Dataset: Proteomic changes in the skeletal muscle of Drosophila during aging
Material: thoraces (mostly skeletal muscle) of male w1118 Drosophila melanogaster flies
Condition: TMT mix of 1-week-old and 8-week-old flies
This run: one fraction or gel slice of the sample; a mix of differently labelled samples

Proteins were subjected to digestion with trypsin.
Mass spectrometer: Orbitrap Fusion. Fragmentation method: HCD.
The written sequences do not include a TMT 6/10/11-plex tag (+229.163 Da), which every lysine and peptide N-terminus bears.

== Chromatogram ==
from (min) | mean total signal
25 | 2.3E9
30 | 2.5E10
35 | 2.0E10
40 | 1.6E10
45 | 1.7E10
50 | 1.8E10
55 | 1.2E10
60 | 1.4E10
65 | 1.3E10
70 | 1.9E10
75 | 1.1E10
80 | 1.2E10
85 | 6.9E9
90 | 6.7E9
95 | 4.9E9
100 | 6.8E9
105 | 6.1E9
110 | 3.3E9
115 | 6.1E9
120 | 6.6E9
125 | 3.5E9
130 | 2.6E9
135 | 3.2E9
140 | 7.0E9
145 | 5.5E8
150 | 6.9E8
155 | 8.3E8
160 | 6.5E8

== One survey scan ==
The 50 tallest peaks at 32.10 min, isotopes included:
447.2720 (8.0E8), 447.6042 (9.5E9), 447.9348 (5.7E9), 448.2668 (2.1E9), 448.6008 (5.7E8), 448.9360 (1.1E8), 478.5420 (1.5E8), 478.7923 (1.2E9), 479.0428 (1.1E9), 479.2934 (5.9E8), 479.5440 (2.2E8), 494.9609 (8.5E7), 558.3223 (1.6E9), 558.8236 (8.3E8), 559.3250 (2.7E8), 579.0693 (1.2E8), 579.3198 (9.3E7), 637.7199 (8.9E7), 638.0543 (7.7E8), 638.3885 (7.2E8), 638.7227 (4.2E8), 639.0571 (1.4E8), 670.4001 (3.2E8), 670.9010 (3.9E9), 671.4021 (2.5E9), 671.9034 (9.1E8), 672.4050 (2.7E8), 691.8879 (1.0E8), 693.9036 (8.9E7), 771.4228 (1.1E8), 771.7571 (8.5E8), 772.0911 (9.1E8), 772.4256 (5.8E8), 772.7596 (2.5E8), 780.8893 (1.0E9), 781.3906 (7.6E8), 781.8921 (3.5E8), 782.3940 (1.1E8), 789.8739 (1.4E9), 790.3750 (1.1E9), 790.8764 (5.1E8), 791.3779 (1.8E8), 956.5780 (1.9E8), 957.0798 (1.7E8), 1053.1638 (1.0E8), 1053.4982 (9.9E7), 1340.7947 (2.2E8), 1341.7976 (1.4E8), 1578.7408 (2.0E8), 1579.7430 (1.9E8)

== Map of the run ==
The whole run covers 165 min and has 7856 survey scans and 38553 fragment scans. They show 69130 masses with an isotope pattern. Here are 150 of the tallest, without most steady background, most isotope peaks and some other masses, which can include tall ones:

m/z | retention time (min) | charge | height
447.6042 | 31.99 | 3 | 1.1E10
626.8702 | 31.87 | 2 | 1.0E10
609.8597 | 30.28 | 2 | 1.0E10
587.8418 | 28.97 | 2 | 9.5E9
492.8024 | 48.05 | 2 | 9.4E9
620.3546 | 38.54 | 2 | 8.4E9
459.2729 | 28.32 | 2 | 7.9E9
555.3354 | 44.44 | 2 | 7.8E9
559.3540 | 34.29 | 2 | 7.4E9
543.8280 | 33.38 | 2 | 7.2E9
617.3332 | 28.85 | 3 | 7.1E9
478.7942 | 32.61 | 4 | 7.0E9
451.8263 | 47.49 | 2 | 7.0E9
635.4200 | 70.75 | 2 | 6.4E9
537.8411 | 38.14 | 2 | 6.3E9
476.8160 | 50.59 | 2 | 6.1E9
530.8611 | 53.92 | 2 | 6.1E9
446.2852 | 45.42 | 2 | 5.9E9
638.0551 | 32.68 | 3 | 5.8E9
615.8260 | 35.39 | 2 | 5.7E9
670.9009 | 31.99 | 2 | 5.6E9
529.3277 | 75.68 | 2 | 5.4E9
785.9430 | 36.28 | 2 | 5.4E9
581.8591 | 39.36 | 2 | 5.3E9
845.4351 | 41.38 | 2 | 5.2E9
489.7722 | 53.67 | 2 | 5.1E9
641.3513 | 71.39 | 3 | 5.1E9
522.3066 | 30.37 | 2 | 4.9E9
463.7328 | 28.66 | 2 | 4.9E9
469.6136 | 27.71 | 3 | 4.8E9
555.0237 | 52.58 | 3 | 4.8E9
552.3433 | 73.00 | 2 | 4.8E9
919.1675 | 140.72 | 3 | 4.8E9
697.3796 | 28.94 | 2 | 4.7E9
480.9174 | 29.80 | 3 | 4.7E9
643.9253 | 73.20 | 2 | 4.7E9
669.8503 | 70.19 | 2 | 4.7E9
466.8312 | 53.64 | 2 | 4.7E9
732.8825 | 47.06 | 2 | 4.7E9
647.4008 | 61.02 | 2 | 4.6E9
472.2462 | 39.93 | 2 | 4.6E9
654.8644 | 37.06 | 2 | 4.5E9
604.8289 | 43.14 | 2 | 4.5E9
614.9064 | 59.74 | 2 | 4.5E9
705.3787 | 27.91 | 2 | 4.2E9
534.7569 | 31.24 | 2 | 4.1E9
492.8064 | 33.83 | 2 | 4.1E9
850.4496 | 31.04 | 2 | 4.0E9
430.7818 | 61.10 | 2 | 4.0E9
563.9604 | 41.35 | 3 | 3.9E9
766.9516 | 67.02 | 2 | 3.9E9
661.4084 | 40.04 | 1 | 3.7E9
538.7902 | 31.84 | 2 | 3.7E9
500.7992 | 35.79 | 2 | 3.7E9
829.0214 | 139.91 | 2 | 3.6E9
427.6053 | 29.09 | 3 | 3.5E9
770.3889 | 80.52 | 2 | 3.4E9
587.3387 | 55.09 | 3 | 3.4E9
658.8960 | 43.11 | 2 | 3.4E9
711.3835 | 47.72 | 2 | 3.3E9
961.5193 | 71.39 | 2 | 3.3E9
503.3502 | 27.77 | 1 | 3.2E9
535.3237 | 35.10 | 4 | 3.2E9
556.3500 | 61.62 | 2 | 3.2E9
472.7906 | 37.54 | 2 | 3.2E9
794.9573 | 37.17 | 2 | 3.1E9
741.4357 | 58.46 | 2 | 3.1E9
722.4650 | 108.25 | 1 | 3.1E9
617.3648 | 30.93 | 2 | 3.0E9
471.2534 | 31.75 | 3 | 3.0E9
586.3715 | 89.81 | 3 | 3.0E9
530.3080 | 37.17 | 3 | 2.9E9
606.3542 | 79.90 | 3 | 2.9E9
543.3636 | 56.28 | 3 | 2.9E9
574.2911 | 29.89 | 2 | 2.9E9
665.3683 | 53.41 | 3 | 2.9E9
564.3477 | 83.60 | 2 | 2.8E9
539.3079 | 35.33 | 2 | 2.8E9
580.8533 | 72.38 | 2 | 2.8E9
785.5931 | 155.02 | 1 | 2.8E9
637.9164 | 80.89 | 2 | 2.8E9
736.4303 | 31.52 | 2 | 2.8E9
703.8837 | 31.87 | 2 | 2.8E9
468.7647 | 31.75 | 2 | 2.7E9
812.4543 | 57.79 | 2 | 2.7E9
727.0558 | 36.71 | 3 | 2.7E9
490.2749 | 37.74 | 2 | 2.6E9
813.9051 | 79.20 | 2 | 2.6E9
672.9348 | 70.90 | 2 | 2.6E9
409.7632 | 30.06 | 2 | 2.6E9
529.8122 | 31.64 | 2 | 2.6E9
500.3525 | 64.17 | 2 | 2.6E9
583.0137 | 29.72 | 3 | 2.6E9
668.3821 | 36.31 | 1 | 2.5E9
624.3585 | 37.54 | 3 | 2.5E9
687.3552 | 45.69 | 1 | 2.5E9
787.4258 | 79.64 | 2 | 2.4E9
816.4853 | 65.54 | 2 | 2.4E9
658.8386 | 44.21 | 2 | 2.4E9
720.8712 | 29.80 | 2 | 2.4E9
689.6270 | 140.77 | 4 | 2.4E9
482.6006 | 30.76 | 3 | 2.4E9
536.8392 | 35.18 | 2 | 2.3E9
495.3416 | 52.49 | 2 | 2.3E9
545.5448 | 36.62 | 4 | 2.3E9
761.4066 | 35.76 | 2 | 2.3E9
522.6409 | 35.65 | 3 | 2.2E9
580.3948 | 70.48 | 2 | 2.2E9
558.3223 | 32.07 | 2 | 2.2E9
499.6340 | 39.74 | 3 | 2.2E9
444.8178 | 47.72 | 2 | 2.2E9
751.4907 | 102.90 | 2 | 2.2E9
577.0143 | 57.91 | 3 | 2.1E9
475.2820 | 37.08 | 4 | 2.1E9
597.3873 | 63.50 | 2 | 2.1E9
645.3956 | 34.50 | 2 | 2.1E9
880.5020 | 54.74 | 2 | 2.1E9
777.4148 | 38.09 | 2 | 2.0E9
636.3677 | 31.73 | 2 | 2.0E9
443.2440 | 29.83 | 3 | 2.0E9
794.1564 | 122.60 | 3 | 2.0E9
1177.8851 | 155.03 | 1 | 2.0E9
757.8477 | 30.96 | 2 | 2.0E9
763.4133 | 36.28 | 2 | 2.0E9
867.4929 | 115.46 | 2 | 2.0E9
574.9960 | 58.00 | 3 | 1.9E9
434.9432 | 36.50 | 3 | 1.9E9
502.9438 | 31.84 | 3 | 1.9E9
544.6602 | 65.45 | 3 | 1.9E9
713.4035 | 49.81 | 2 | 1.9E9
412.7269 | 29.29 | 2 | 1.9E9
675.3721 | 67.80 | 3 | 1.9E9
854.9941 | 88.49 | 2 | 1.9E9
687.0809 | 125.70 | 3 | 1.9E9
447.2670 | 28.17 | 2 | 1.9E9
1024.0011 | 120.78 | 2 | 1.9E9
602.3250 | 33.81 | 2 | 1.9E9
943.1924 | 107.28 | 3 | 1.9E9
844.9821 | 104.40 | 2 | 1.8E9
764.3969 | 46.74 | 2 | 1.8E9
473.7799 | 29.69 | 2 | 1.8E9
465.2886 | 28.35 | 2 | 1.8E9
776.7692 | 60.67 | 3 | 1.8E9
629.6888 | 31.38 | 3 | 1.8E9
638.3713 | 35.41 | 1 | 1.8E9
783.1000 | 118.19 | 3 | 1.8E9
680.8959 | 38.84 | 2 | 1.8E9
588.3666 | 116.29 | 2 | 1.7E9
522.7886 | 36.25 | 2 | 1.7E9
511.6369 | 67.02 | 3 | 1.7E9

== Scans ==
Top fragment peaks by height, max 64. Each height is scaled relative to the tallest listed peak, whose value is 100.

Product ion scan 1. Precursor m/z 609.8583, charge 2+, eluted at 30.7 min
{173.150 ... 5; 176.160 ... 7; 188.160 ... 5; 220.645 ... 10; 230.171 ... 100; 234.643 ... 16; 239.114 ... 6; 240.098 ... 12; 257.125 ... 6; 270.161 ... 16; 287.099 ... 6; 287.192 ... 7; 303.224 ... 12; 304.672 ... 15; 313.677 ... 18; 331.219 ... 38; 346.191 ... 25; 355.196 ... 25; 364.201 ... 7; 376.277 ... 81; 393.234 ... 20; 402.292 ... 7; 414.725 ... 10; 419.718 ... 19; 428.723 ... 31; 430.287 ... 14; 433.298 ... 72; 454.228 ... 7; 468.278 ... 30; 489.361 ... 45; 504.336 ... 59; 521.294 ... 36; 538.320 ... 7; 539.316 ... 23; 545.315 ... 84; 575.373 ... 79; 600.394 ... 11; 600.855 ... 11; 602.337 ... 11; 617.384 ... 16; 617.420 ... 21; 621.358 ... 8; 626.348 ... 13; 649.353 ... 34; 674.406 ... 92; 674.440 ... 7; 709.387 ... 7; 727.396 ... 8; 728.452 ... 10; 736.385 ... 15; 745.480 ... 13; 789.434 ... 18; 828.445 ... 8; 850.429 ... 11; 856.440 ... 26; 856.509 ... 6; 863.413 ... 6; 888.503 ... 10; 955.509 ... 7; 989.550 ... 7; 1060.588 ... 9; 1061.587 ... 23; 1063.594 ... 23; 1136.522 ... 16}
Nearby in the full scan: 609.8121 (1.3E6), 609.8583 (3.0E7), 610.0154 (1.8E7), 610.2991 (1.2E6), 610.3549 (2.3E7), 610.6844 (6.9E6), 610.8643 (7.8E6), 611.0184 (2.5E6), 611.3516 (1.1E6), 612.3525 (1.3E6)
Best hit: TVDGPSGK
Estimated confidence: 99%
From: Glyceraldehyde-3-phosphate dehydrogenase 2 (Gapdh2, P07487) (or a close relative)
Peak assignments:
230.171: intact tag
303.224: a1
331.219: b1
376.277: y1
402.292: a2
430.287: b2
433.298: y2
545.315: b3
600.855: p-H2O++
602.337: b4
617.384: y4
674.406: y5
789.434: y6
888.503: y7

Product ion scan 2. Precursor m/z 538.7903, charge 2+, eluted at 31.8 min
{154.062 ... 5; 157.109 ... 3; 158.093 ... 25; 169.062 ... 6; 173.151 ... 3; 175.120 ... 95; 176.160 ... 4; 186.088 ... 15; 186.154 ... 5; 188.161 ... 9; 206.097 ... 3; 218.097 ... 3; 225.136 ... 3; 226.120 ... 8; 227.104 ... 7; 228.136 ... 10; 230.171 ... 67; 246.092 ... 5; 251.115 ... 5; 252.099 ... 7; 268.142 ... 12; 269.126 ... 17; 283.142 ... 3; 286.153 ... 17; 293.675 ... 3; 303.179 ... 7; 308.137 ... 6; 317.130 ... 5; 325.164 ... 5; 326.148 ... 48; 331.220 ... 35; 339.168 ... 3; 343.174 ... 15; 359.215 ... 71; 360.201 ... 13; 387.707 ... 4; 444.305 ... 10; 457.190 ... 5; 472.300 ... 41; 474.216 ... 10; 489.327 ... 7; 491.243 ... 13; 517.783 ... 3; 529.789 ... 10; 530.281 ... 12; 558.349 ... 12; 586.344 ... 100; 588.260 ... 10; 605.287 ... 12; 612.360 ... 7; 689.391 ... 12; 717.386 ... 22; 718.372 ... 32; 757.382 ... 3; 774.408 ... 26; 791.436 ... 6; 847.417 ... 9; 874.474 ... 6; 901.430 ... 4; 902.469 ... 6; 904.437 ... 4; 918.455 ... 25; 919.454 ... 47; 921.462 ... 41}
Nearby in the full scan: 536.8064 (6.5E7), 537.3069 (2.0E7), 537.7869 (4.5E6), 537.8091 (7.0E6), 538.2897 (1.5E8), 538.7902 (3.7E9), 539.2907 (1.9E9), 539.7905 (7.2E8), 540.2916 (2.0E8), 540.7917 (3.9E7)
Best hit: ELNMGQR
Estimated confidence: 99%
From: Medium-chain specific acyl-CoA dehydrogenase, mitochondrial (Mcad, Q9VSA3)
Peak assignments:
157.109: y1-H2O
158.093: y1-NH3
175.120: y1
186.088: internal GQ
218.097: internal NM-CO
228.136: internal LN
230.171: intact tag
246.092: internal NM
286.153: y2-NH3
303.179: y2
317.130: internal MGQ
331.220: a1
343.174: y3-NH3
359.215: b1
360.201: y3
444.305: a2
472.300: b2
474.216: y4-NH3
491.243: y4
529.789: p-H2O++
530.281: p-NH3++
558.349: a3
586.344: b3
588.260: y5-NH3
605.287: y5
689.391: a4
717.386: b4
718.372: y6
757.382: b5-NH3
774.408: b5
874.474: a6
902.469: b6

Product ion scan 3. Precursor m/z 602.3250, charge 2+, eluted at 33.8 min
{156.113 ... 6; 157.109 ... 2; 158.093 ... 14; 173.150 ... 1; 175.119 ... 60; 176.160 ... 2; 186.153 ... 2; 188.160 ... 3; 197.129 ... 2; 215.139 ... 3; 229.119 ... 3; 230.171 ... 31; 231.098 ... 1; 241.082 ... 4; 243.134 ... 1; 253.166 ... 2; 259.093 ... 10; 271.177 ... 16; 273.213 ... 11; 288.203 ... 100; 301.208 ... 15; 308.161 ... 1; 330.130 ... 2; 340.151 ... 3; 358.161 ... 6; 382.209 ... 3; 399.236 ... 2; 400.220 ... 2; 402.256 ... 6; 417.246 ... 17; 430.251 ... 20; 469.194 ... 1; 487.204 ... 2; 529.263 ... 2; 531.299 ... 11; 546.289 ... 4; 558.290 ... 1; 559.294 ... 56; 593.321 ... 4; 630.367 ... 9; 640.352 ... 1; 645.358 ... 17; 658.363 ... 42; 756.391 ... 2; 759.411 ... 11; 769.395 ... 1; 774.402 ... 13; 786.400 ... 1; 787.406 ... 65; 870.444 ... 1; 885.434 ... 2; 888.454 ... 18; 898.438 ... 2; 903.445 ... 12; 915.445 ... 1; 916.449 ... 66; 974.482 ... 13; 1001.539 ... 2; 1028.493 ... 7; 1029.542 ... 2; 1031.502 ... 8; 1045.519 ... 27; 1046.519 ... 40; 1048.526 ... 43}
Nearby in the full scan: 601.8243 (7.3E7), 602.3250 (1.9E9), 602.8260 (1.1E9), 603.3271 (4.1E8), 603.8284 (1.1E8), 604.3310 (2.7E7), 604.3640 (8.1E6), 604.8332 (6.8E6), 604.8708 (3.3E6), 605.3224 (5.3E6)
Best hit: AEEVEEIR
Estimated confidence: 99%
From: Paramyosin, long form (Prm, P35415)
Peak assignments:
157.109: y1-H2O
158.093: y1-NH3
175.119: y1
215.139: internal EI-CO
229.119: internal EV
230.171: intact tag
231.098: internal EE-CO
241.082: internal EE-H2O
243.134: internal EI
259.093: internal EE
271.177: y2-NH3
273.213: a1
288.203: y2
301.208: b1
340.151: internal EEV-H2O
358.161: internal EEV
399.236: y3-H2O
400.220: y3-NH3
402.256: a2
417.246: y3
430.251: b2
487.204: internal EEVE
529.263: y4-NH3
531.299: a3
546.289: y4
559.294: b3
593.321: p-H2O++
630.367: a4
640.352: b4-H2O
645.358: y5
658.363: b4
756.391: y6-H2O
759.411: a5
769.395: b5-H2O
774.402: y6
787.406: b5
885.434: y7-H2O
888.454: a6
898.438: b6-H2O
903.445: y7
916.449: b6
1001.539: a7
1029.542: b7

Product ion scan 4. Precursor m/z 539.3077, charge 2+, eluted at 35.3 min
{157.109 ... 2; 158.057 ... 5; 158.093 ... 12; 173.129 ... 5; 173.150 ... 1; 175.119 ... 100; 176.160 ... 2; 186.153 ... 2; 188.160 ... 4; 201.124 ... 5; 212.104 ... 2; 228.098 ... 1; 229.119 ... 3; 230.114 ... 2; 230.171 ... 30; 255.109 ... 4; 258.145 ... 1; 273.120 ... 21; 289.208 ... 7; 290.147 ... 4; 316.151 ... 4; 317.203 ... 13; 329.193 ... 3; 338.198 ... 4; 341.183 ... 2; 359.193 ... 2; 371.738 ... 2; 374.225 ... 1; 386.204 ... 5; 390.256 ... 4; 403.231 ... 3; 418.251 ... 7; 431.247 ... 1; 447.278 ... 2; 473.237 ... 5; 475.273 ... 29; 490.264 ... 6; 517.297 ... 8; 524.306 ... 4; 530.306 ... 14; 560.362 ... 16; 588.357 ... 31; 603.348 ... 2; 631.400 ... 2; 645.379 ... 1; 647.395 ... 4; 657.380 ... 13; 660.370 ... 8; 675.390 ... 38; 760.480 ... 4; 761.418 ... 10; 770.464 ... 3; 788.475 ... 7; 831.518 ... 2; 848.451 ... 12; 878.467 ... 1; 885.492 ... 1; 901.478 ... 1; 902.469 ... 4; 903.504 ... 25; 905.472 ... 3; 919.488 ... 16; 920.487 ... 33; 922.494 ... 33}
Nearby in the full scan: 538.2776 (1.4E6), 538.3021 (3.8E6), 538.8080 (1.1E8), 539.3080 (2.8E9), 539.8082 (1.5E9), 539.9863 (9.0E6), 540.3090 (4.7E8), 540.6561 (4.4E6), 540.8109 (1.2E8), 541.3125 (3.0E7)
Best hit: STGISLDR
Estimated confidence: 99%
From: Cytochrome c oxidase subunit 1 (mt:CoI, P00399)
Peak assignments:
157.109: y1-H2O
158.093: y1-NH3
173.129: internal IS-CO
175.119: y1
201.124: internal IS
229.119: internal LD
230.171: intact tag
258.145: internal GIS
273.120: y2-NH3
289.208: a1
290.147: y2
316.151: internal SLD
317.203: b1
359.193: internal TGIS
386.204: y3-NH3
390.256: a2
403.231: y3
418.251: b2
447.278: a3
473.237: y4-NH3
475.273: b3
490.264: y4
530.306: p-H2O++
560.362: a4
588.357: b4
603.348: y5
647.395: a5
657.380: b5-H2O
660.370: y6
675.390: b5
760.480: a6
761.418: y7
770.464: b6-H2O
788.475: b6
885.492: b7-H2O
903.504: b7

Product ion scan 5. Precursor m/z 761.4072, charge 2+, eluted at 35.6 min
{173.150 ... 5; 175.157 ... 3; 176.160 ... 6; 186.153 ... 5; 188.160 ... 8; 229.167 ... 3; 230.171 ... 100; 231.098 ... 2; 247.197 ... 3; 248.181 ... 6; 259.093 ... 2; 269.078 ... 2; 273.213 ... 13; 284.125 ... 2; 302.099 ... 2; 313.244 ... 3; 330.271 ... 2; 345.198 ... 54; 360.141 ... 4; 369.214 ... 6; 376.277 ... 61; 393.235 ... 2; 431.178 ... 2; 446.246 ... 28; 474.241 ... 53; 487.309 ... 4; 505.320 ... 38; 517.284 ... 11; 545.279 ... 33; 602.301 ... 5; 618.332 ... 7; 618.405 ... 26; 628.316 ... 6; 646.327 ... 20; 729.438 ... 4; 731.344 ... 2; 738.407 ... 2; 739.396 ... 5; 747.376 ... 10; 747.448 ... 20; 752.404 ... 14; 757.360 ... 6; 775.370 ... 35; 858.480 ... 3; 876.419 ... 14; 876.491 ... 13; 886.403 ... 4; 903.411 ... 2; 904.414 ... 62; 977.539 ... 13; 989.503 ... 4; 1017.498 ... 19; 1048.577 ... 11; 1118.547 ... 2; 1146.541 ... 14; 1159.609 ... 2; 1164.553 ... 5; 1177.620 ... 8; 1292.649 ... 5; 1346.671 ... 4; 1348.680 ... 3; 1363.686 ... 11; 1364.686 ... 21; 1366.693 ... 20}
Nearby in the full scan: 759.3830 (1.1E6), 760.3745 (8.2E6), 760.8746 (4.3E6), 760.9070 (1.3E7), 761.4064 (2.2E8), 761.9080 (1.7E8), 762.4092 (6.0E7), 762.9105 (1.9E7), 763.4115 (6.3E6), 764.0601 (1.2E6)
Best hit: DEATEEIEK
Estimated confidence: 99%
From: V-type proton ATPase subunit G (Vha13, Q9XZH6)
Peak assignments:
230.171: intact tag
231.098: internal TE
259.093: internal EE
345.198: b1
360.141: internal TEE
376.277: y1
431.178: internal EATE
446.246: a2
474.241: b2
487.309: y2-H2O
505.320: y2
517.284: a3
545.279: b3
618.332: a4
618.405: y3
628.316: b4-H2O
646.327: b4
729.438: y4-H2O
747.376: a5
747.448: y4
752.404: p-H2O++
757.360: b5-H2O
775.370: b5
858.480: y5-H2O
876.419: a6
876.491: y5
886.403: b6-H2O
904.414: b6
977.539: y6
989.503: a7
1017.498: b7
1048.577: y7
1118.547: a8
1146.541: b8
1159.609: y8-H2O
1177.620: y8

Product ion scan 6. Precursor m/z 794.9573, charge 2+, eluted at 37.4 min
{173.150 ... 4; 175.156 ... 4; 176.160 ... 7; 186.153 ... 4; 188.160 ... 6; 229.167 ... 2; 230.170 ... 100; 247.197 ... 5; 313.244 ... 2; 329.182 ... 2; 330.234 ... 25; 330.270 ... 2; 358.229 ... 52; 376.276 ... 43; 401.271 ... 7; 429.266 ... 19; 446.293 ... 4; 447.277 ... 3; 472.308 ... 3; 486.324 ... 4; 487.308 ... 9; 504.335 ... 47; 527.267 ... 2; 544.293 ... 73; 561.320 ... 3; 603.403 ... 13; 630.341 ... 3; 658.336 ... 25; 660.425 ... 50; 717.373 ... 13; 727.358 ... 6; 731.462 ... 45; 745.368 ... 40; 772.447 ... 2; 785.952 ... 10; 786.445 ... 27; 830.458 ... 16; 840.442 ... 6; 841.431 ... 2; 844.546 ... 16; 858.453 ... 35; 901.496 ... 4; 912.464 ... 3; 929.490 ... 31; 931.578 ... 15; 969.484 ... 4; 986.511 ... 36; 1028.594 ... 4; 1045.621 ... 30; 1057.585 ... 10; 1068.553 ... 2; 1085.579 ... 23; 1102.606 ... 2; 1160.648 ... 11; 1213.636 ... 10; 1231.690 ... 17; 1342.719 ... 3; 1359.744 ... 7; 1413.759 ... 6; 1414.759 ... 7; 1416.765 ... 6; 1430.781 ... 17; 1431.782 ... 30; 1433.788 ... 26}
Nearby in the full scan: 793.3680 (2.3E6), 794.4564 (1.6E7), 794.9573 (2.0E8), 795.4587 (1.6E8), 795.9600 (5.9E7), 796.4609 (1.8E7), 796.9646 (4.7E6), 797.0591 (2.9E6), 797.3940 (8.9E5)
Best hit: QADNSLAGVQK
Estimated confidence: 99%
From: Alpha-actinin, sarcomeric (Actn, P18091)
Peak assignments:
230.170: intact tag
329.182: internal SLAG
330.234: a1
358.229: b1
376.276: y1
401.271: a2
429.266: b2
486.324: y2-H2O
487.308: y2-NH3
504.335: y2
527.267: b3-NH3
544.293: b3
603.403: y3
630.341: a4
658.336: b4
660.425: y4
717.373: a5
727.358: b5-H2O
731.462: y5
745.368: b5
785.952: p-H2O++
786.445: p-NH3++
830.458: a6
840.442: b6-H2O
841.431: b6-NH3
844.546: y6
858.453: b6
901.496: a7
912.464: b7-NH3
929.490: b7
931.578: y7
969.484: b8-NH3
986.511: b8
1028.594: y8-NH3
1045.621: y8
1057.585: a9
1068.553: b9-NH3
1085.579: b9
1160.648: y9
1213.636: b10
1231.690: y10

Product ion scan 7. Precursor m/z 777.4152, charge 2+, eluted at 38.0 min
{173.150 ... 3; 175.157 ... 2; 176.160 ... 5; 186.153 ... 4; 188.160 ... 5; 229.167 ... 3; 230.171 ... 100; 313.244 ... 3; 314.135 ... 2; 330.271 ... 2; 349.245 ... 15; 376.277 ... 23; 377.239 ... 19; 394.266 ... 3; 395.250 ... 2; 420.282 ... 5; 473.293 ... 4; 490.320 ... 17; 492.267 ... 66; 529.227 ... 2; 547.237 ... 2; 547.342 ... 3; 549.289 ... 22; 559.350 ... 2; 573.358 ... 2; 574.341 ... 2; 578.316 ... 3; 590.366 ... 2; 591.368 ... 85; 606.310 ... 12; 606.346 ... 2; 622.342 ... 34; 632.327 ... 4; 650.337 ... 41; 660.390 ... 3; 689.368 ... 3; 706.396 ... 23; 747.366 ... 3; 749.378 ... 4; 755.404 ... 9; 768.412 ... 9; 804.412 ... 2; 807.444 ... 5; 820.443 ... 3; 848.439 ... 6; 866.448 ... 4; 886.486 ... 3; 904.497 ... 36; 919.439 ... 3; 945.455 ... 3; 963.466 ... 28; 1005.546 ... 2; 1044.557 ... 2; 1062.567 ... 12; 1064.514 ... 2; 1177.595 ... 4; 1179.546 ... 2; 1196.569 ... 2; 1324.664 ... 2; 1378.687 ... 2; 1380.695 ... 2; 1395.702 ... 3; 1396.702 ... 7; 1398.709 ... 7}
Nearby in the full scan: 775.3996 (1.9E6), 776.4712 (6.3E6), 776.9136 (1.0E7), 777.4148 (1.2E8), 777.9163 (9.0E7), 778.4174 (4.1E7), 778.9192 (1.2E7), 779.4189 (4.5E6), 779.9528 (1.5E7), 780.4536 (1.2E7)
Best hit: FDGTPTDTNK
Estimated confidence: 99%
From: Glutamine synthetase 2 cytoplasmic (Gs2, P20478)
Peak assignments:
230.171: intact tag
314.135: internal PTD
349.245: a1
376.277: y1
377.239: b1
473.293: y2-NH3
490.320: y2
492.267: b2
529.227: internal PTDTN
549.289: b3
573.358: y3-H2O
574.341: y3-NH3
591.368: y3
622.342: a4
632.327: b4-H2O
650.337: b4
689.368: y4-NH3
706.396: y4
768.412: p-H2O++
807.444: y5
820.443: a6
848.439: b6
886.486: y6-H2O
904.497: y6
945.455: b7-H2O
963.466: b7
1005.546: y7
1044.557: y8-H2O
1062.567: y8
1064.514: b8
1177.595: y9

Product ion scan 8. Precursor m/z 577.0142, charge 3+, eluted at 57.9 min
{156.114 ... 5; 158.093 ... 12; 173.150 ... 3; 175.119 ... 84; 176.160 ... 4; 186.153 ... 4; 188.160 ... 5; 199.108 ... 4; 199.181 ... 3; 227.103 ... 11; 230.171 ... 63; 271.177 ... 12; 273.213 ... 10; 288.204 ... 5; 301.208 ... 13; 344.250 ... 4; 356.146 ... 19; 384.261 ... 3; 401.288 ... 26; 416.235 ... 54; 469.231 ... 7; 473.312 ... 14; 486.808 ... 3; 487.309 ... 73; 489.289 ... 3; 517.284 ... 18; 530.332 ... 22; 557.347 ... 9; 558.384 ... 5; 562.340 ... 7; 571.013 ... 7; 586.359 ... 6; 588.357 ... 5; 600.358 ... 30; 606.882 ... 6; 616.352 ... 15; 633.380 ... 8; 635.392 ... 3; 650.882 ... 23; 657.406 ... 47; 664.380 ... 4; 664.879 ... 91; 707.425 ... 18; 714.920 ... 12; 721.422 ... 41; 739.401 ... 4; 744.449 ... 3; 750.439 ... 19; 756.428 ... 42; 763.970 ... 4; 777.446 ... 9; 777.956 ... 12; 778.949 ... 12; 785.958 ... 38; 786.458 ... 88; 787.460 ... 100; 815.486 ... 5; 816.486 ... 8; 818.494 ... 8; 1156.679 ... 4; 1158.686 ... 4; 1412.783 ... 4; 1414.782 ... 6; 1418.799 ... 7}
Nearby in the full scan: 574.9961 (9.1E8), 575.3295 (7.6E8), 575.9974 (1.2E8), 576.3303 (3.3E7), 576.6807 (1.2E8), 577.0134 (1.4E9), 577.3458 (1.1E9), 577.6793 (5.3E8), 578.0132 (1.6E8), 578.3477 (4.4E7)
Best hit: ADTVKPEELLR
Estimated confidence: 99%
From: RE20510p (tmn, Q8I0D4)
Peak assignments:
158.093: y1-NH3
175.119: y1
199.108: internal PE-CO
227.103: internal PE
230.171: intact tag
271.177: y2-NH3
273.213: a1
288.204: y2
301.208: b1
356.146: internal PEE
384.261: y3-NH3
401.288: y3
416.235: b2
469.231: internal PEEL
487.309: b5++
489.289: a3
517.284: b3
530.332: y4
557.347: y7++
558.384: internal TVK
571.013: p-H2O+++
588.357: a4
600.358: b7++
606.882: y8++
616.352: b4
657.406: y9++
664.879: b8++
714.920: y10++
721.422: b9++
739.401: y6-NH3
756.428: y6
777.956: b10++

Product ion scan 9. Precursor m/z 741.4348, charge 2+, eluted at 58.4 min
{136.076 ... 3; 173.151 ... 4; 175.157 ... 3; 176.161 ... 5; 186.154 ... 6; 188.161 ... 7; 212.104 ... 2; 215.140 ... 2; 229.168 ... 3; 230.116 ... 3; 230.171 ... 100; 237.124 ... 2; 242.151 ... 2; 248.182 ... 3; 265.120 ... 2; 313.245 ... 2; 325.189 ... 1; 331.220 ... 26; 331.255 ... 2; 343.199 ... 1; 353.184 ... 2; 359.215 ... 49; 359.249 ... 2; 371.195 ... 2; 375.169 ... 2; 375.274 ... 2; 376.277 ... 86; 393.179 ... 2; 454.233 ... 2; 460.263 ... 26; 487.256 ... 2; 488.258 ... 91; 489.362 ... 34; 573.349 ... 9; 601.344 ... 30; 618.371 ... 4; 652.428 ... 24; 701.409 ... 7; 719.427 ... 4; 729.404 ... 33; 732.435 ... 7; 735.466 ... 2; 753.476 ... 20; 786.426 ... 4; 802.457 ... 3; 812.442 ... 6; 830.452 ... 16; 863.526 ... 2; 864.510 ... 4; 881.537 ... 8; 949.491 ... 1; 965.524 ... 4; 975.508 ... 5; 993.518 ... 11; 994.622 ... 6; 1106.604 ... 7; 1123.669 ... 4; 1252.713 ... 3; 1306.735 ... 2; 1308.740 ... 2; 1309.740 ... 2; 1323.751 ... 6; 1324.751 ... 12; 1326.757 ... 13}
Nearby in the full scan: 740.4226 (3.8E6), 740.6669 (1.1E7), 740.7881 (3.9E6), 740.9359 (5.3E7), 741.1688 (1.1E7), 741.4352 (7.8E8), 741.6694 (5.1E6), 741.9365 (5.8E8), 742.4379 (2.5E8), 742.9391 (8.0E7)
Best hit: EEIQTYIK
Estimated confidence: 99%
From: Glycerol-3-phosphate dehydrogenase (Gpo1, Q7K569)
Peak assignments:
136.076: Imm-Y
212.104: internal QT-H2O
230.116: internal QT
230.171: intact tag
237.124: internal TY-CO
242.151: internal IQ
265.120: internal TY
325.189: internal IQT-H2O
331.220: a1
343.199: internal IQT
353.184: internal EIQ-H2O
359.215: b1
359.249: y1-NH3
371.195: internal EIQ
375.169: internal QTY-H2O
376.277: y1
393.179: internal QTY
460.263: a2
488.258: b2
489.362: y2
573.349: a3
601.344: b3
652.428: y3
701.409: a4
729.404: b4
732.435: p-H2O++
735.466: y4-H2O
753.476: y4
802.457: a5
812.442: b5-H2O
830.452: b5
863.526: y5-H2O
864.510: y5-NH3
881.537: y5
965.524: a6
975.508: b6-H2O
993.518: b6
994.622: y6
1106.604: b7
1123.669: y7

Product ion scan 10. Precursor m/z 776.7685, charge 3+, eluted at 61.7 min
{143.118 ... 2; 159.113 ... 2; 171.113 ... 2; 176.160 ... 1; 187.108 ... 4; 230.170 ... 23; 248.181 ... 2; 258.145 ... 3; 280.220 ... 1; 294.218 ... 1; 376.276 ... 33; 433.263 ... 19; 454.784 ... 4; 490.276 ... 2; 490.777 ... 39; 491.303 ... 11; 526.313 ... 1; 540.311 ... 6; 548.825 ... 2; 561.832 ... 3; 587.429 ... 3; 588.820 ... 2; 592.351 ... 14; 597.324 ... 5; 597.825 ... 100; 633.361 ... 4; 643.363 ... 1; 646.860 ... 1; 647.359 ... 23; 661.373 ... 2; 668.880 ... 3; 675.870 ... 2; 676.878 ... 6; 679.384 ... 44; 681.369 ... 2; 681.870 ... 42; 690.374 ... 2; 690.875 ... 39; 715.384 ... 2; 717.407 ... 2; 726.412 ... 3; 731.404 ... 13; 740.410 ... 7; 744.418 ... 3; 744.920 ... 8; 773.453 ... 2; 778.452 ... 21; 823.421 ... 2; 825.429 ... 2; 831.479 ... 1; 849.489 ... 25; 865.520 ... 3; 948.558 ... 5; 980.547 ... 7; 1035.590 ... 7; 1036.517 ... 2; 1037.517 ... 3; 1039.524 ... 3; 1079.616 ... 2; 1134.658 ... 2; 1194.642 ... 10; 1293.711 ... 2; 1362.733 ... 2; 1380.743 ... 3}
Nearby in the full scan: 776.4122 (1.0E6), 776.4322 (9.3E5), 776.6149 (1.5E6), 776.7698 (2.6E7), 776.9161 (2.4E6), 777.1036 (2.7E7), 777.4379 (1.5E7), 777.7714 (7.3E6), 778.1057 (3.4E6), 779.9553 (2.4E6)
Best hit: KYDDVDVSVAVSTDK
Estimated confidence: 99%
From: dihydrolipoyllysine-residue acetyltransferase (Dlat, Q9VM14)
Peak assignments:
143.118: internal VA-CO
159.113: internal VS-CO
171.113: internal VA
187.108: internal VS
230.170: intact tag
258.145: internal SVA
294.218: b1++
376.276: y1
433.263: b3++
490.777: b4++
491.303: y2
540.311: b5++
587.429: b1
588.820: b6-H2O++
592.351: y3
597.825: b6++
647.359: b7++
661.373: y4-H2O
679.384: y4
681.870: b8-H2O++
690.875: b8++
731.404: b9-H2O++
740.410: b9++
778.452: y5
831.479: y6-H2O
849.489: y6
865.520: b3
948.558: y7
980.547: b4
1035.590: y8
1079.616: b5
1134.658: y9
1194.642: b6
1293.711: b7
1362.733: b8-H2O
1380.743: b8

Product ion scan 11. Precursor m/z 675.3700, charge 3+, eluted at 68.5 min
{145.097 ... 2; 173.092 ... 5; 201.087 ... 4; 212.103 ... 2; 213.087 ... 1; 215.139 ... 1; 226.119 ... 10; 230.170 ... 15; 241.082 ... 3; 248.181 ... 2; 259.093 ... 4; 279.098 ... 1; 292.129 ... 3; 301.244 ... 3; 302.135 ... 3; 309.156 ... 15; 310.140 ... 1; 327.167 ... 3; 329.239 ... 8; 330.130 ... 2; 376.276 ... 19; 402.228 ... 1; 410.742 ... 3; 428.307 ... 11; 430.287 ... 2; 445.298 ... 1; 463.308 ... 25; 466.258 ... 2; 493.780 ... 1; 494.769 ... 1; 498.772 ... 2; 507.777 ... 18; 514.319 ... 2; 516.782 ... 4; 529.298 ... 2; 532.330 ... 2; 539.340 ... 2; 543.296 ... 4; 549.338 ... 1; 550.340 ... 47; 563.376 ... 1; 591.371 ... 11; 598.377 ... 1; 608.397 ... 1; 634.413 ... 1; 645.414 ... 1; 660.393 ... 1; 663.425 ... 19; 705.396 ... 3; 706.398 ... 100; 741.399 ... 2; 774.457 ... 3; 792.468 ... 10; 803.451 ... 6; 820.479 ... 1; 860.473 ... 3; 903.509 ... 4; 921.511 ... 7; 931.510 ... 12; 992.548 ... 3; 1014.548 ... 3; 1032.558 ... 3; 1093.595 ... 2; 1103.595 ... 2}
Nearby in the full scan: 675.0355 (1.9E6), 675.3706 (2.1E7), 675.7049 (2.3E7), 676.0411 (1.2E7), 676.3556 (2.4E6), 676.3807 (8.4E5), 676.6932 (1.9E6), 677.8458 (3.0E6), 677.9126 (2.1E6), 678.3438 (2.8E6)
Best hit: VVYDPQTAEELSSK
Estimated confidence: 99%
From: Succinate--CoA ligase [ADP-forming] subunit beta, mitochondrial (ScsbetaA, Q95U38)
Peak assignments:
145.097: internal TA-CO
173.092: internal TA
201.087: internal AE
213.087: internal DP
226.119: internal PQ
230.170: intact tag
241.082: internal EE-H2O
259.093: internal EE
279.098: internal YD
301.244: a1
302.135: internal TAE
309.156: internal PQT-H2O
327.167: internal PQT
329.239: b1
330.130: internal AEE
376.276: y1
428.307: b2
445.298: y2-H2O
463.308: y2
532.330: y3-H2O
550.340: y3
563.376: a3
591.371: b3
645.414: y4-H2O
663.425: y4
706.398: b4
774.457: y5-H2O
792.468: y5
803.451: b5
903.509: a6
921.511: y6
931.510: b6
992.548: y7
1014.548: b7-H2O
1032.558: b7
1093.595: y8
1103.595: b8

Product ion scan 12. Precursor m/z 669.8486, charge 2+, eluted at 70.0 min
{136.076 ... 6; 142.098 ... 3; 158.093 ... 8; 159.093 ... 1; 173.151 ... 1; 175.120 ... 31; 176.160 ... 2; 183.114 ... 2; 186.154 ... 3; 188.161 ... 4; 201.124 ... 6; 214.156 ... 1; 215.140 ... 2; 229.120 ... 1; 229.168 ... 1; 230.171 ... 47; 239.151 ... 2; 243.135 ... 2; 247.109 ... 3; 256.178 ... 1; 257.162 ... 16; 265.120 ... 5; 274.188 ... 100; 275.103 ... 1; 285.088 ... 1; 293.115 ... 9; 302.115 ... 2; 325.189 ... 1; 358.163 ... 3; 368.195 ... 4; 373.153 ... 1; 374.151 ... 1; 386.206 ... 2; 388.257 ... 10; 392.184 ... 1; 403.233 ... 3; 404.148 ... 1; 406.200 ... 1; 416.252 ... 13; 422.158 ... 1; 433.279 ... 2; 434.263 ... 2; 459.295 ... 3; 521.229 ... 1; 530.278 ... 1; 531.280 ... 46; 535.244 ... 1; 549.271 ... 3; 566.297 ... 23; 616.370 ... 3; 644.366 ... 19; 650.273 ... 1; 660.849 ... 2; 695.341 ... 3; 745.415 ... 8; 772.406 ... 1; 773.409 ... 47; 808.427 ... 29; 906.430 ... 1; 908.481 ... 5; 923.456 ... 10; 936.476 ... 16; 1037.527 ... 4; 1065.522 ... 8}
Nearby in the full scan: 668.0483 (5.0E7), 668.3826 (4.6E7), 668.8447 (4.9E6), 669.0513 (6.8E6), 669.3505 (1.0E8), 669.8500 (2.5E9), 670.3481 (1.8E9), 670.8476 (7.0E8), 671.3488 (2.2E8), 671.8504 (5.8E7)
Best hit: WDLEYEVR
Estimated confidence: 99%
From: Troponin I (wupA, P36188)
Peak assignments:
136.076: Imm-Y
158.093: y1-NH3
159.093: Imm-W
175.120: y1
201.124: internal DL-CO
215.140: internal LE-CO
229.120: internal DL
230.171: intact tag
243.135: internal LE
256.178: y2-H2O
257.162: y2-NH3
265.120: internal EY-CO
274.188: y2
275.103: internal EY-H2O
293.115: internal EY
358.163: internal DLE
386.206: y3-NH3
388.257: a1
392.184: internal YEV
403.233: y3
404.148: internal EYE-H2O
406.200: internal LEY
416.252: b1
422.158: internal EYE
521.229: internal DLEY
531.280: b2
535.244: internal LEYE
549.271: y4-NH3
566.297: y4
616.370: a3
644.366: b3
660.849: p-H2O++
695.341: y5
745.415: a4
773.409: b4
808.427: y6
906.430: y7-NH3
908.481: a5
923.456: y7
936.476: b5
1037.527: a6
1065.522: b6

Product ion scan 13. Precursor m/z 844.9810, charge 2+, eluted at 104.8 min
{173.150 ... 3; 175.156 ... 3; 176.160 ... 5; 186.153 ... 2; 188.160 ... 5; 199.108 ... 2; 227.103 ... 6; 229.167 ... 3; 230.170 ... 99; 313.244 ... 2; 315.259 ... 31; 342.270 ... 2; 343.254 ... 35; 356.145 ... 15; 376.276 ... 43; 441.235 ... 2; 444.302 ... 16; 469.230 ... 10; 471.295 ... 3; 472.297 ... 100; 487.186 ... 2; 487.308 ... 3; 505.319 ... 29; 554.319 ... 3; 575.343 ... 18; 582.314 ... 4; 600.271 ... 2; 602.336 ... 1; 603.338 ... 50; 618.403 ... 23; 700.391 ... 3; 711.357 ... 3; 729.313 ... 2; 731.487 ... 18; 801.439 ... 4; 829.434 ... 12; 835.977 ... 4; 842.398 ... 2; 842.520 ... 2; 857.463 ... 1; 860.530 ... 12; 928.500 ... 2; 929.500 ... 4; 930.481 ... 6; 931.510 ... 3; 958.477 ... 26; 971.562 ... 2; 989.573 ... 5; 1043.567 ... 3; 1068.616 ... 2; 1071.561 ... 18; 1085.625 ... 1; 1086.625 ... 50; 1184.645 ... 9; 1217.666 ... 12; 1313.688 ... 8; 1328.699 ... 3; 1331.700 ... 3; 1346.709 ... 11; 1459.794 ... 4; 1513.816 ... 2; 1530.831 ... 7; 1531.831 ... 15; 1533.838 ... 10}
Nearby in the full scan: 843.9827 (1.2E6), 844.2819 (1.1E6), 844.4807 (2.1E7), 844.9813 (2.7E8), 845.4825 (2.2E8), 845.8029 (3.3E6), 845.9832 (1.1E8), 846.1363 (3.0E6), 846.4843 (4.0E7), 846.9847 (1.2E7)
Best hit: IEMPEELLEK
Estimated confidence: 99%
From: Trehalose 6-phosphate phosphatase (Tppl, Q9VM18)
Peak assignments:
199.108: internal PE-CO
227.103: internal PE
230.170: intact tag
315.259: a1
343.254: b1
356.145: internal PEE
376.276: y1
444.302: a2
469.230: internal PEEL
472.297: b2
487.186: internal EMPE
487.308: y2-H2O
505.319: y2
575.343: a3
582.314: internal PEELL
603.338: b3
618.403: y3
700.391: b4
711.357: internal PEELLE
731.487: y4
801.439: a5
829.434: b5
835.977: p-H2O++
842.520: y5-H2O
860.530: y5
930.481: a6
958.477: b6
971.562: y6-H2O
989.573: y6
1043.567: a7
1068.616: y7-H2O
1071.561: b7
1086.625: y7
1184.645: b8
1217.666: y8
1313.688: b9
1328.699: y9-H2O
1346.709: y9

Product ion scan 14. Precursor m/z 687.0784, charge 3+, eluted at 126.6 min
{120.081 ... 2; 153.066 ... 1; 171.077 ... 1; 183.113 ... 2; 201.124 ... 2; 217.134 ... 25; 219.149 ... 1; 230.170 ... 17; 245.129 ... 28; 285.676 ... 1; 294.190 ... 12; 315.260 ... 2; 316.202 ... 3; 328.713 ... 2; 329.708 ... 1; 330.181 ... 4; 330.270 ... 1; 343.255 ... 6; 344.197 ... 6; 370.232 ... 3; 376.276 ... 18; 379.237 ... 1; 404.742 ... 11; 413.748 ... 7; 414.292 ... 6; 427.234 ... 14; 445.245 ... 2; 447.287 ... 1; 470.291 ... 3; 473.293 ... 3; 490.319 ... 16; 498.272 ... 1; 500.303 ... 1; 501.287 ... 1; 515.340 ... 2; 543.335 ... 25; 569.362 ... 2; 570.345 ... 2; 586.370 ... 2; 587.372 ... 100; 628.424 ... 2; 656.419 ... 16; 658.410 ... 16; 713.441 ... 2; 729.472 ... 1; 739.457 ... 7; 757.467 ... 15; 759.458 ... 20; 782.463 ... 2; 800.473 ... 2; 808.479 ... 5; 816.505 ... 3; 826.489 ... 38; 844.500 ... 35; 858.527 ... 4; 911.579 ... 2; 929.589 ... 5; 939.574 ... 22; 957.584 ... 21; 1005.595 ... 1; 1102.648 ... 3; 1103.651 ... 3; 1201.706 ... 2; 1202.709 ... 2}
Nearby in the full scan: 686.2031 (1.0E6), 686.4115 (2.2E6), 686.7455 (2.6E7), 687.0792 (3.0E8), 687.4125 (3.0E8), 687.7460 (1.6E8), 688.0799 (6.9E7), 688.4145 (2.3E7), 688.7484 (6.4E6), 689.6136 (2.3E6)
Best hit: IAELTSLPFVTAPNK
Estimated confidence: 99%
From: fumarate hydratase (Fum1, Q8SXM1)
Peak assignments:
120.081: Imm-F
183.113: internal SL-H2O
201.124: internal SL
217.134: internal PF-CO
230.170: intact tag
245.129: internal PF
285.676: y3-NH3++
294.190: y3++
315.260: a1
329.708: y4++
343.255: b1
344.197: internal PFV
376.276: y1
414.292: b2
445.245: internal SLPF
473.293: y2-NH3
490.319: y2
515.340: a3
543.335: b3
569.362: y3-H2O
570.345: y3-NH3
587.372: y3
628.424: a4
656.419: b4
658.410: y4
729.472: a5
739.457: b5-H2O
757.467: b5
759.458: y5
816.505: a6
826.489: b6-H2O
844.500: b6
858.527: y6
929.589: a7
939.574: b7-H2O
957.584: b7
1005.595: y7
1102.648: y8
1103.651: y8 iso1
1201.706: b9
1202.709: b9 iso1

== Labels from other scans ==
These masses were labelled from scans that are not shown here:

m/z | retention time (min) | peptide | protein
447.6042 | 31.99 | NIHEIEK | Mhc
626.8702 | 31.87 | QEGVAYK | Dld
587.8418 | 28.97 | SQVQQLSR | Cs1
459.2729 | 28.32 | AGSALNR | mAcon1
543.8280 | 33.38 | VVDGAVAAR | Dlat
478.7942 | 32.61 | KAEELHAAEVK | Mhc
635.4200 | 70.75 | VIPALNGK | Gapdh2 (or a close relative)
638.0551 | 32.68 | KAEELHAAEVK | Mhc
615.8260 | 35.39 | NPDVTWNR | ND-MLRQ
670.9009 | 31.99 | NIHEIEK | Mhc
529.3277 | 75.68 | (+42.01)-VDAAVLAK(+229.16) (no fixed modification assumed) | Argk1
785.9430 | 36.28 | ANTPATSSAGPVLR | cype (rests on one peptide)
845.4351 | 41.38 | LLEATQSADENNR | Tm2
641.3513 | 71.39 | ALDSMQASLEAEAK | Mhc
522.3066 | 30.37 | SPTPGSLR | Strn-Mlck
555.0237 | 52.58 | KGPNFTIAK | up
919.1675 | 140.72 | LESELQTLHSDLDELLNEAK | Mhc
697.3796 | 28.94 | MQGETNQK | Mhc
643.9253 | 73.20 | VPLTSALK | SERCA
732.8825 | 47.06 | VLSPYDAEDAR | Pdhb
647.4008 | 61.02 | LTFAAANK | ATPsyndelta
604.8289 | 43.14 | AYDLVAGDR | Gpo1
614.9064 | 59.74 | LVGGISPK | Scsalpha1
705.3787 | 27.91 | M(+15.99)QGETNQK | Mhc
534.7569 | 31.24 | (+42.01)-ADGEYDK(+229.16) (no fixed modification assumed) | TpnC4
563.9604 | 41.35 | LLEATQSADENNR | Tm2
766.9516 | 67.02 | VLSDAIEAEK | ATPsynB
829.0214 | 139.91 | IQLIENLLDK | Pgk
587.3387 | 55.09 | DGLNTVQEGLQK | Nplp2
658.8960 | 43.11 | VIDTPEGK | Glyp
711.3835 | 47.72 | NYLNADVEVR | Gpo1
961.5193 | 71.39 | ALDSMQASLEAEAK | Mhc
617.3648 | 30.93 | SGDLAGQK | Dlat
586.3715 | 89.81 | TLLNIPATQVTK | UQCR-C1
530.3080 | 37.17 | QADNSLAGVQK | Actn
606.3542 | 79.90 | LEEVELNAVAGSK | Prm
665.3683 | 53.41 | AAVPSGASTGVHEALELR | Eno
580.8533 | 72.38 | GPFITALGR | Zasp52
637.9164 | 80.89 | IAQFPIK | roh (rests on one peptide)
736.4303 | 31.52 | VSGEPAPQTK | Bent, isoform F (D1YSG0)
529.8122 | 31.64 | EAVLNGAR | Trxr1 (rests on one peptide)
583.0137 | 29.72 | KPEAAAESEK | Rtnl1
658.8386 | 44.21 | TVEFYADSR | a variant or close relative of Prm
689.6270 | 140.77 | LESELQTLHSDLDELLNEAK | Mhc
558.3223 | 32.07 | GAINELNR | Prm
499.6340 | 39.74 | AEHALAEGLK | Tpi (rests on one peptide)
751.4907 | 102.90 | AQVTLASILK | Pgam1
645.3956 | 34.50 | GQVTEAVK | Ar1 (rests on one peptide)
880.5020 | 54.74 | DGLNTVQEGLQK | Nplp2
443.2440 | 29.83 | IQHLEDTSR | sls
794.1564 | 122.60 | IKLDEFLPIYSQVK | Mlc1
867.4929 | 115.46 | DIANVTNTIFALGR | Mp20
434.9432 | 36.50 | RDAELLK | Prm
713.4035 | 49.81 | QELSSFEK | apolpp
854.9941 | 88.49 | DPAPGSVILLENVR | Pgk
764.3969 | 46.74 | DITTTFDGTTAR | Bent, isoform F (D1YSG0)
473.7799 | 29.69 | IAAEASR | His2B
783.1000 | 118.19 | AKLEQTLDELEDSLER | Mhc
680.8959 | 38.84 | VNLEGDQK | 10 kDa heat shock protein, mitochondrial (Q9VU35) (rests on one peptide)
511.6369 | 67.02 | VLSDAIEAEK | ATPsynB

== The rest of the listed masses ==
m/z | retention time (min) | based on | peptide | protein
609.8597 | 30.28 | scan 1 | TVDGPSGK | Gapdh2 (or a close relative)
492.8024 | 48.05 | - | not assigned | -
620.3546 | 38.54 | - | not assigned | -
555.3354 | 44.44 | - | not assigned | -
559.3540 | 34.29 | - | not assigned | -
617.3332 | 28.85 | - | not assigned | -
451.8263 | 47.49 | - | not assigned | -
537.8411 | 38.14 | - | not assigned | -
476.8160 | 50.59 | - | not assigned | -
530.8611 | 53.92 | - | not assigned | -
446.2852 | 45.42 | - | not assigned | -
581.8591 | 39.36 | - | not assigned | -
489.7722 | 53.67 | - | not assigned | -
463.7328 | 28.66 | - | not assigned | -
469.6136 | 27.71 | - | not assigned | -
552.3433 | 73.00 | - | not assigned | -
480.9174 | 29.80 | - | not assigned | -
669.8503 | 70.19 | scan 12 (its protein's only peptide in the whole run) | WDLEYEVR | wupA (rests on one peptide)
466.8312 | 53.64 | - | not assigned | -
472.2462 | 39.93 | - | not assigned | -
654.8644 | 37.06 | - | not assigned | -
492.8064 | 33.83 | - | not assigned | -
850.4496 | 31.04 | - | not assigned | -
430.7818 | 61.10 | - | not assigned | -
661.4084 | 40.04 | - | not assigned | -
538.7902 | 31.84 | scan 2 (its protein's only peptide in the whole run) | ELNMGQR | Mcad (rests on one peptide)
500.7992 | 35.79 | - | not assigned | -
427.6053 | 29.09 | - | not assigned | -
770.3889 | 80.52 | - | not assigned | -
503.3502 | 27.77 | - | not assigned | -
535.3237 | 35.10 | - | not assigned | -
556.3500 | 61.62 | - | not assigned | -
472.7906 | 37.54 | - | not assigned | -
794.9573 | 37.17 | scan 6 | QADNSLAGVQK | Actn
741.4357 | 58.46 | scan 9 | EEIQTYIK | Gpo1
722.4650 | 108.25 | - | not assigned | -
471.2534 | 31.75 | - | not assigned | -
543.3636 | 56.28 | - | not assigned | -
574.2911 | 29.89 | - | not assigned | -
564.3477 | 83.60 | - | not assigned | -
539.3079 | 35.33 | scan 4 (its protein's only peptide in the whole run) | STGISLDR | mt:CoI (rests on one peptide)
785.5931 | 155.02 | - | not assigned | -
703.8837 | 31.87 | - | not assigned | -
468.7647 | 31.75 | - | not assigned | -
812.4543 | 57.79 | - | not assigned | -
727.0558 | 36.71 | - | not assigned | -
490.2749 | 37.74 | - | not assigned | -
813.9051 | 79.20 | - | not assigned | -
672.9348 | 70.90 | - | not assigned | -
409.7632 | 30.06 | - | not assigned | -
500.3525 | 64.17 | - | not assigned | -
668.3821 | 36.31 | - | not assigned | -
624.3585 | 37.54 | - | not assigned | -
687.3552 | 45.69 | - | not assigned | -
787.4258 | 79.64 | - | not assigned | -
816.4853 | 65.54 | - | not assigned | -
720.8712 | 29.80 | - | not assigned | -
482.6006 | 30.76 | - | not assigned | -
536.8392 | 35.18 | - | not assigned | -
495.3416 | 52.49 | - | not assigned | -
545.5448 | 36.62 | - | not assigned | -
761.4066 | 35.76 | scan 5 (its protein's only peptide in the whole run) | DEATEEIEK | Vha13 (rests on one peptide)
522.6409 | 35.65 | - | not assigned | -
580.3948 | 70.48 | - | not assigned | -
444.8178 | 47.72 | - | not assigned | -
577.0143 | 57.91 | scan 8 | ADTVKPEELLR | tmn
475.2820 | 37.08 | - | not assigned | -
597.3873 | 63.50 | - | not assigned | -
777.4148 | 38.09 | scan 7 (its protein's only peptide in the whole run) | FDGTPTDTNK | Gs2 (rests on one peptide)
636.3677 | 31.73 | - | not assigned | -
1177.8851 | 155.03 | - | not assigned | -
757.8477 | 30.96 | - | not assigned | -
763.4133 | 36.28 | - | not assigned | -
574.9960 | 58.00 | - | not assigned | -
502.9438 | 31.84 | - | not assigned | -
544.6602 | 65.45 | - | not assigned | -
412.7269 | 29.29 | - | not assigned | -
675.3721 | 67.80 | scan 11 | VVYDPQTAEELSSK | ScsbetaA
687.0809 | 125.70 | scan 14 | IAELTSLPFVTAPNK | Fum1
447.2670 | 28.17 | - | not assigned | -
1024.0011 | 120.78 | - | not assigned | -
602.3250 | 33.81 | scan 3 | AEEVEEIR | Prm
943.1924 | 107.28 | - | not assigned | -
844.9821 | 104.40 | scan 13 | IEMPEELLEK | Tppl
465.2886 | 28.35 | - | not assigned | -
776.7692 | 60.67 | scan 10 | KYDDVDVSVAVSTDK | Dlat
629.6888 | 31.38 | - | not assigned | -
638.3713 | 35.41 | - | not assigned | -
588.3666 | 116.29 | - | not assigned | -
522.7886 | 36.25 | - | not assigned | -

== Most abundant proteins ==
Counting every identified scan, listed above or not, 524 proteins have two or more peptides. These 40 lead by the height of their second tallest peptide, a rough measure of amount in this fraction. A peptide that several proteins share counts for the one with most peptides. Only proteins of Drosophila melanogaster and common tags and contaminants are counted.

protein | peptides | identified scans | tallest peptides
Glyceraldehyde-3-phosphate dehydrogenase 2 (Gapdh2, P07487) (or a close relative) | 5 | 17 | 1.0E10 6.4E9 9.3E7
Myosin heavy chain, muscle (Mhc, P05661) | 47 | 425 | 1.1E10 5.8E9 5.1E9
Glycerol-3-phosphate dehydrogenase (Gpo1, Q7K569) | 7 | 38 | 4.5E9 3.3E9 3.1E9
dihydrolipoyllysine-residue acetyltransferase (Dlat, Q9VM14) | 5 | 22 | 7.2E9 3.0E9 1.8E9
Paramyosin, long form (Prm, P35415) | 15 | 86 | 2.9E9 2.2E9 1.9E9
Phosphoglycerate kinase (Pgk, Q01604) | 3 | 15 | 3.6E9 1.9E9 4.7E7
Bent, isoform F (bt, D1YSG0) | 32 | 87 | 2.8E9 1.8E9 1.6E9
Pyruvate dehydrogenase E1 component subunit beta, mitochondrial (Pdhb, Q7K5K3) | 4 | 16 | 4.7E9 1.7E9 7.1E6
Apolipophorins (apolpp, Q9V496) | 21 | 84 | 1.9E9 1.6E9 1.3E9
Stretchin-Mlck, isoform R (Strn-Mlck, A1ZA73) | 15 | 37 | 4.9E9 1.6E9 7.1E8
ATP synthase subunit b, mitochondrial (ATPsynB, Q94516) | 6 | 28 | 3.9E9 1.5E9 1.3E8
Calcium-transporting ATPase sarcoplasmic/endoplasmic reticulum type (SERCA, P22700) | 13 | 207 | 4.7E9 1.4E9 4.6E8
Titin (sls, Q9I7U4) | 45 | 115 | 2.0E9 1.4E9 1.3E9
Alpha-actinin, sarcomeric (Actn, P18091) | 8 | 19 | 3.1E9 1.3E9 3.2E8
Aconitate hydratase, mitochondrial (mAcon1, Q9VIE8) | 9 | 17 | 7.9E9 1.3E9 2.3E8
Electron transfer flavoprotein subunit beta (Etfb, Q8MR58) | 3 | 7 | 1.3E9 1.2E9 3.5E7
Glycogen phosphorylase (Glyp, Q9XTL9) | 10 | 24 | 3.4E9 1.0E9 9.0E7
Proline dehydrogenase 1, mitochondrial (slgA, Q04499) | 3 | 27 | 1.4E9 8.8E8 1.0E7
Reticulon-like protein (Rtnl1, E1JHT6) | 4 | 9 | 2.6E9 8.4E8 2.7E7
NADH-ubiquinone oxidoreductase 75 kDa subunit, mitochondrial (ND-75, Q94511) | 5 | 80 | 1.5E9 7.9E8 7.1E7
Sodium/potassium-transporting ATPase subunit alpha (Atpalpha, P13607) | 5 | 23 | 2.2E9 7.9E8 3.0E8
transketolase (Tkt, Q9VHN7) | 4 | 32 | 1.2E9 7.5E8 1.3E8
Short stop, isoform H (shot, A1Z9J3) | 18 | 32 | 9.6E8 6.8E8 3.8E8
Troponin T, skeletal muscle (up, P19351) | 6 | 32 | 4.8E9 6.8E8 5.9E8
Protein Obscurin (Obsc, A8DYP0) | 10 | 25 | 6.9E8 6.7E8 5.5E8
LD37169p (dHspB8, Q9VWG1) | 2 | 16 | 1.3E9 6.3E8
Spectrin beta chain (beta-Spec, Q00963) | 11 | 18 | 7.5E8 6.1E8 5.5E8
Serine hydroxymethyltransferase (Shmt, Q9W457) | 4 | 11 | 1.1E9 6.1E8 1.2E8
Eukaryotic initiation factor 4A (eIF4A, Q02748) | 4 | 28 | 1.5E9 6.0E8 1.6E8
Pyruvate carboxylase (Pcb, Q0E9E2) | 7 | 17 | 7.6E8 5.9E8 4.9E8
Clathrin heavy chain (Chc, P29742) | 5 | 9 | 1.1E9 5.7E8 1.5E8
Heat shock 70 kDa protein cognate 5 (Hsc70-5, P29845) | 3 | 16 | 5.8E8 5.5E8 7.1E7
Malate dehydrogenase (Mdh1, Q8MQS7) | 3 | 9 | 6.5E8 5.1E8 3.1E8
V-type proton ATPase catalytic subunit A isoform 2 (Vha68-2, Q27331) | 5 | 105 | 1.0E9 4.8E8 2.3E8
Isocitrate dehydrogenase (NAD(+)) 3 non-catalytic subunit gamma, isoform A (Idh3g, Q8MT18) | 3 | 8 | 5.0E8 4.8E8 9.5E6
Malic enzyme (Men-b, E1JIZ4) | 2 | 24 | 4.7E8 4.5E8
Protease 1 (P15636, Achromobacter lyticus), a common contaminant | 2 | 18 | 1.3E9 4.3E8
Hulk, isoform F (hlk, E1JGY6) | 6 | 17 | 1.2E9 4.2E8 2.1E8
Dynamin (shi, P27619) | 3 | 8 | 4.2E8 3.9E8 1.4E8
EG:103E12.2 protein (EG:103E12.2, Q9NF33) | 2 | 6 | 6.7E8 3.9E8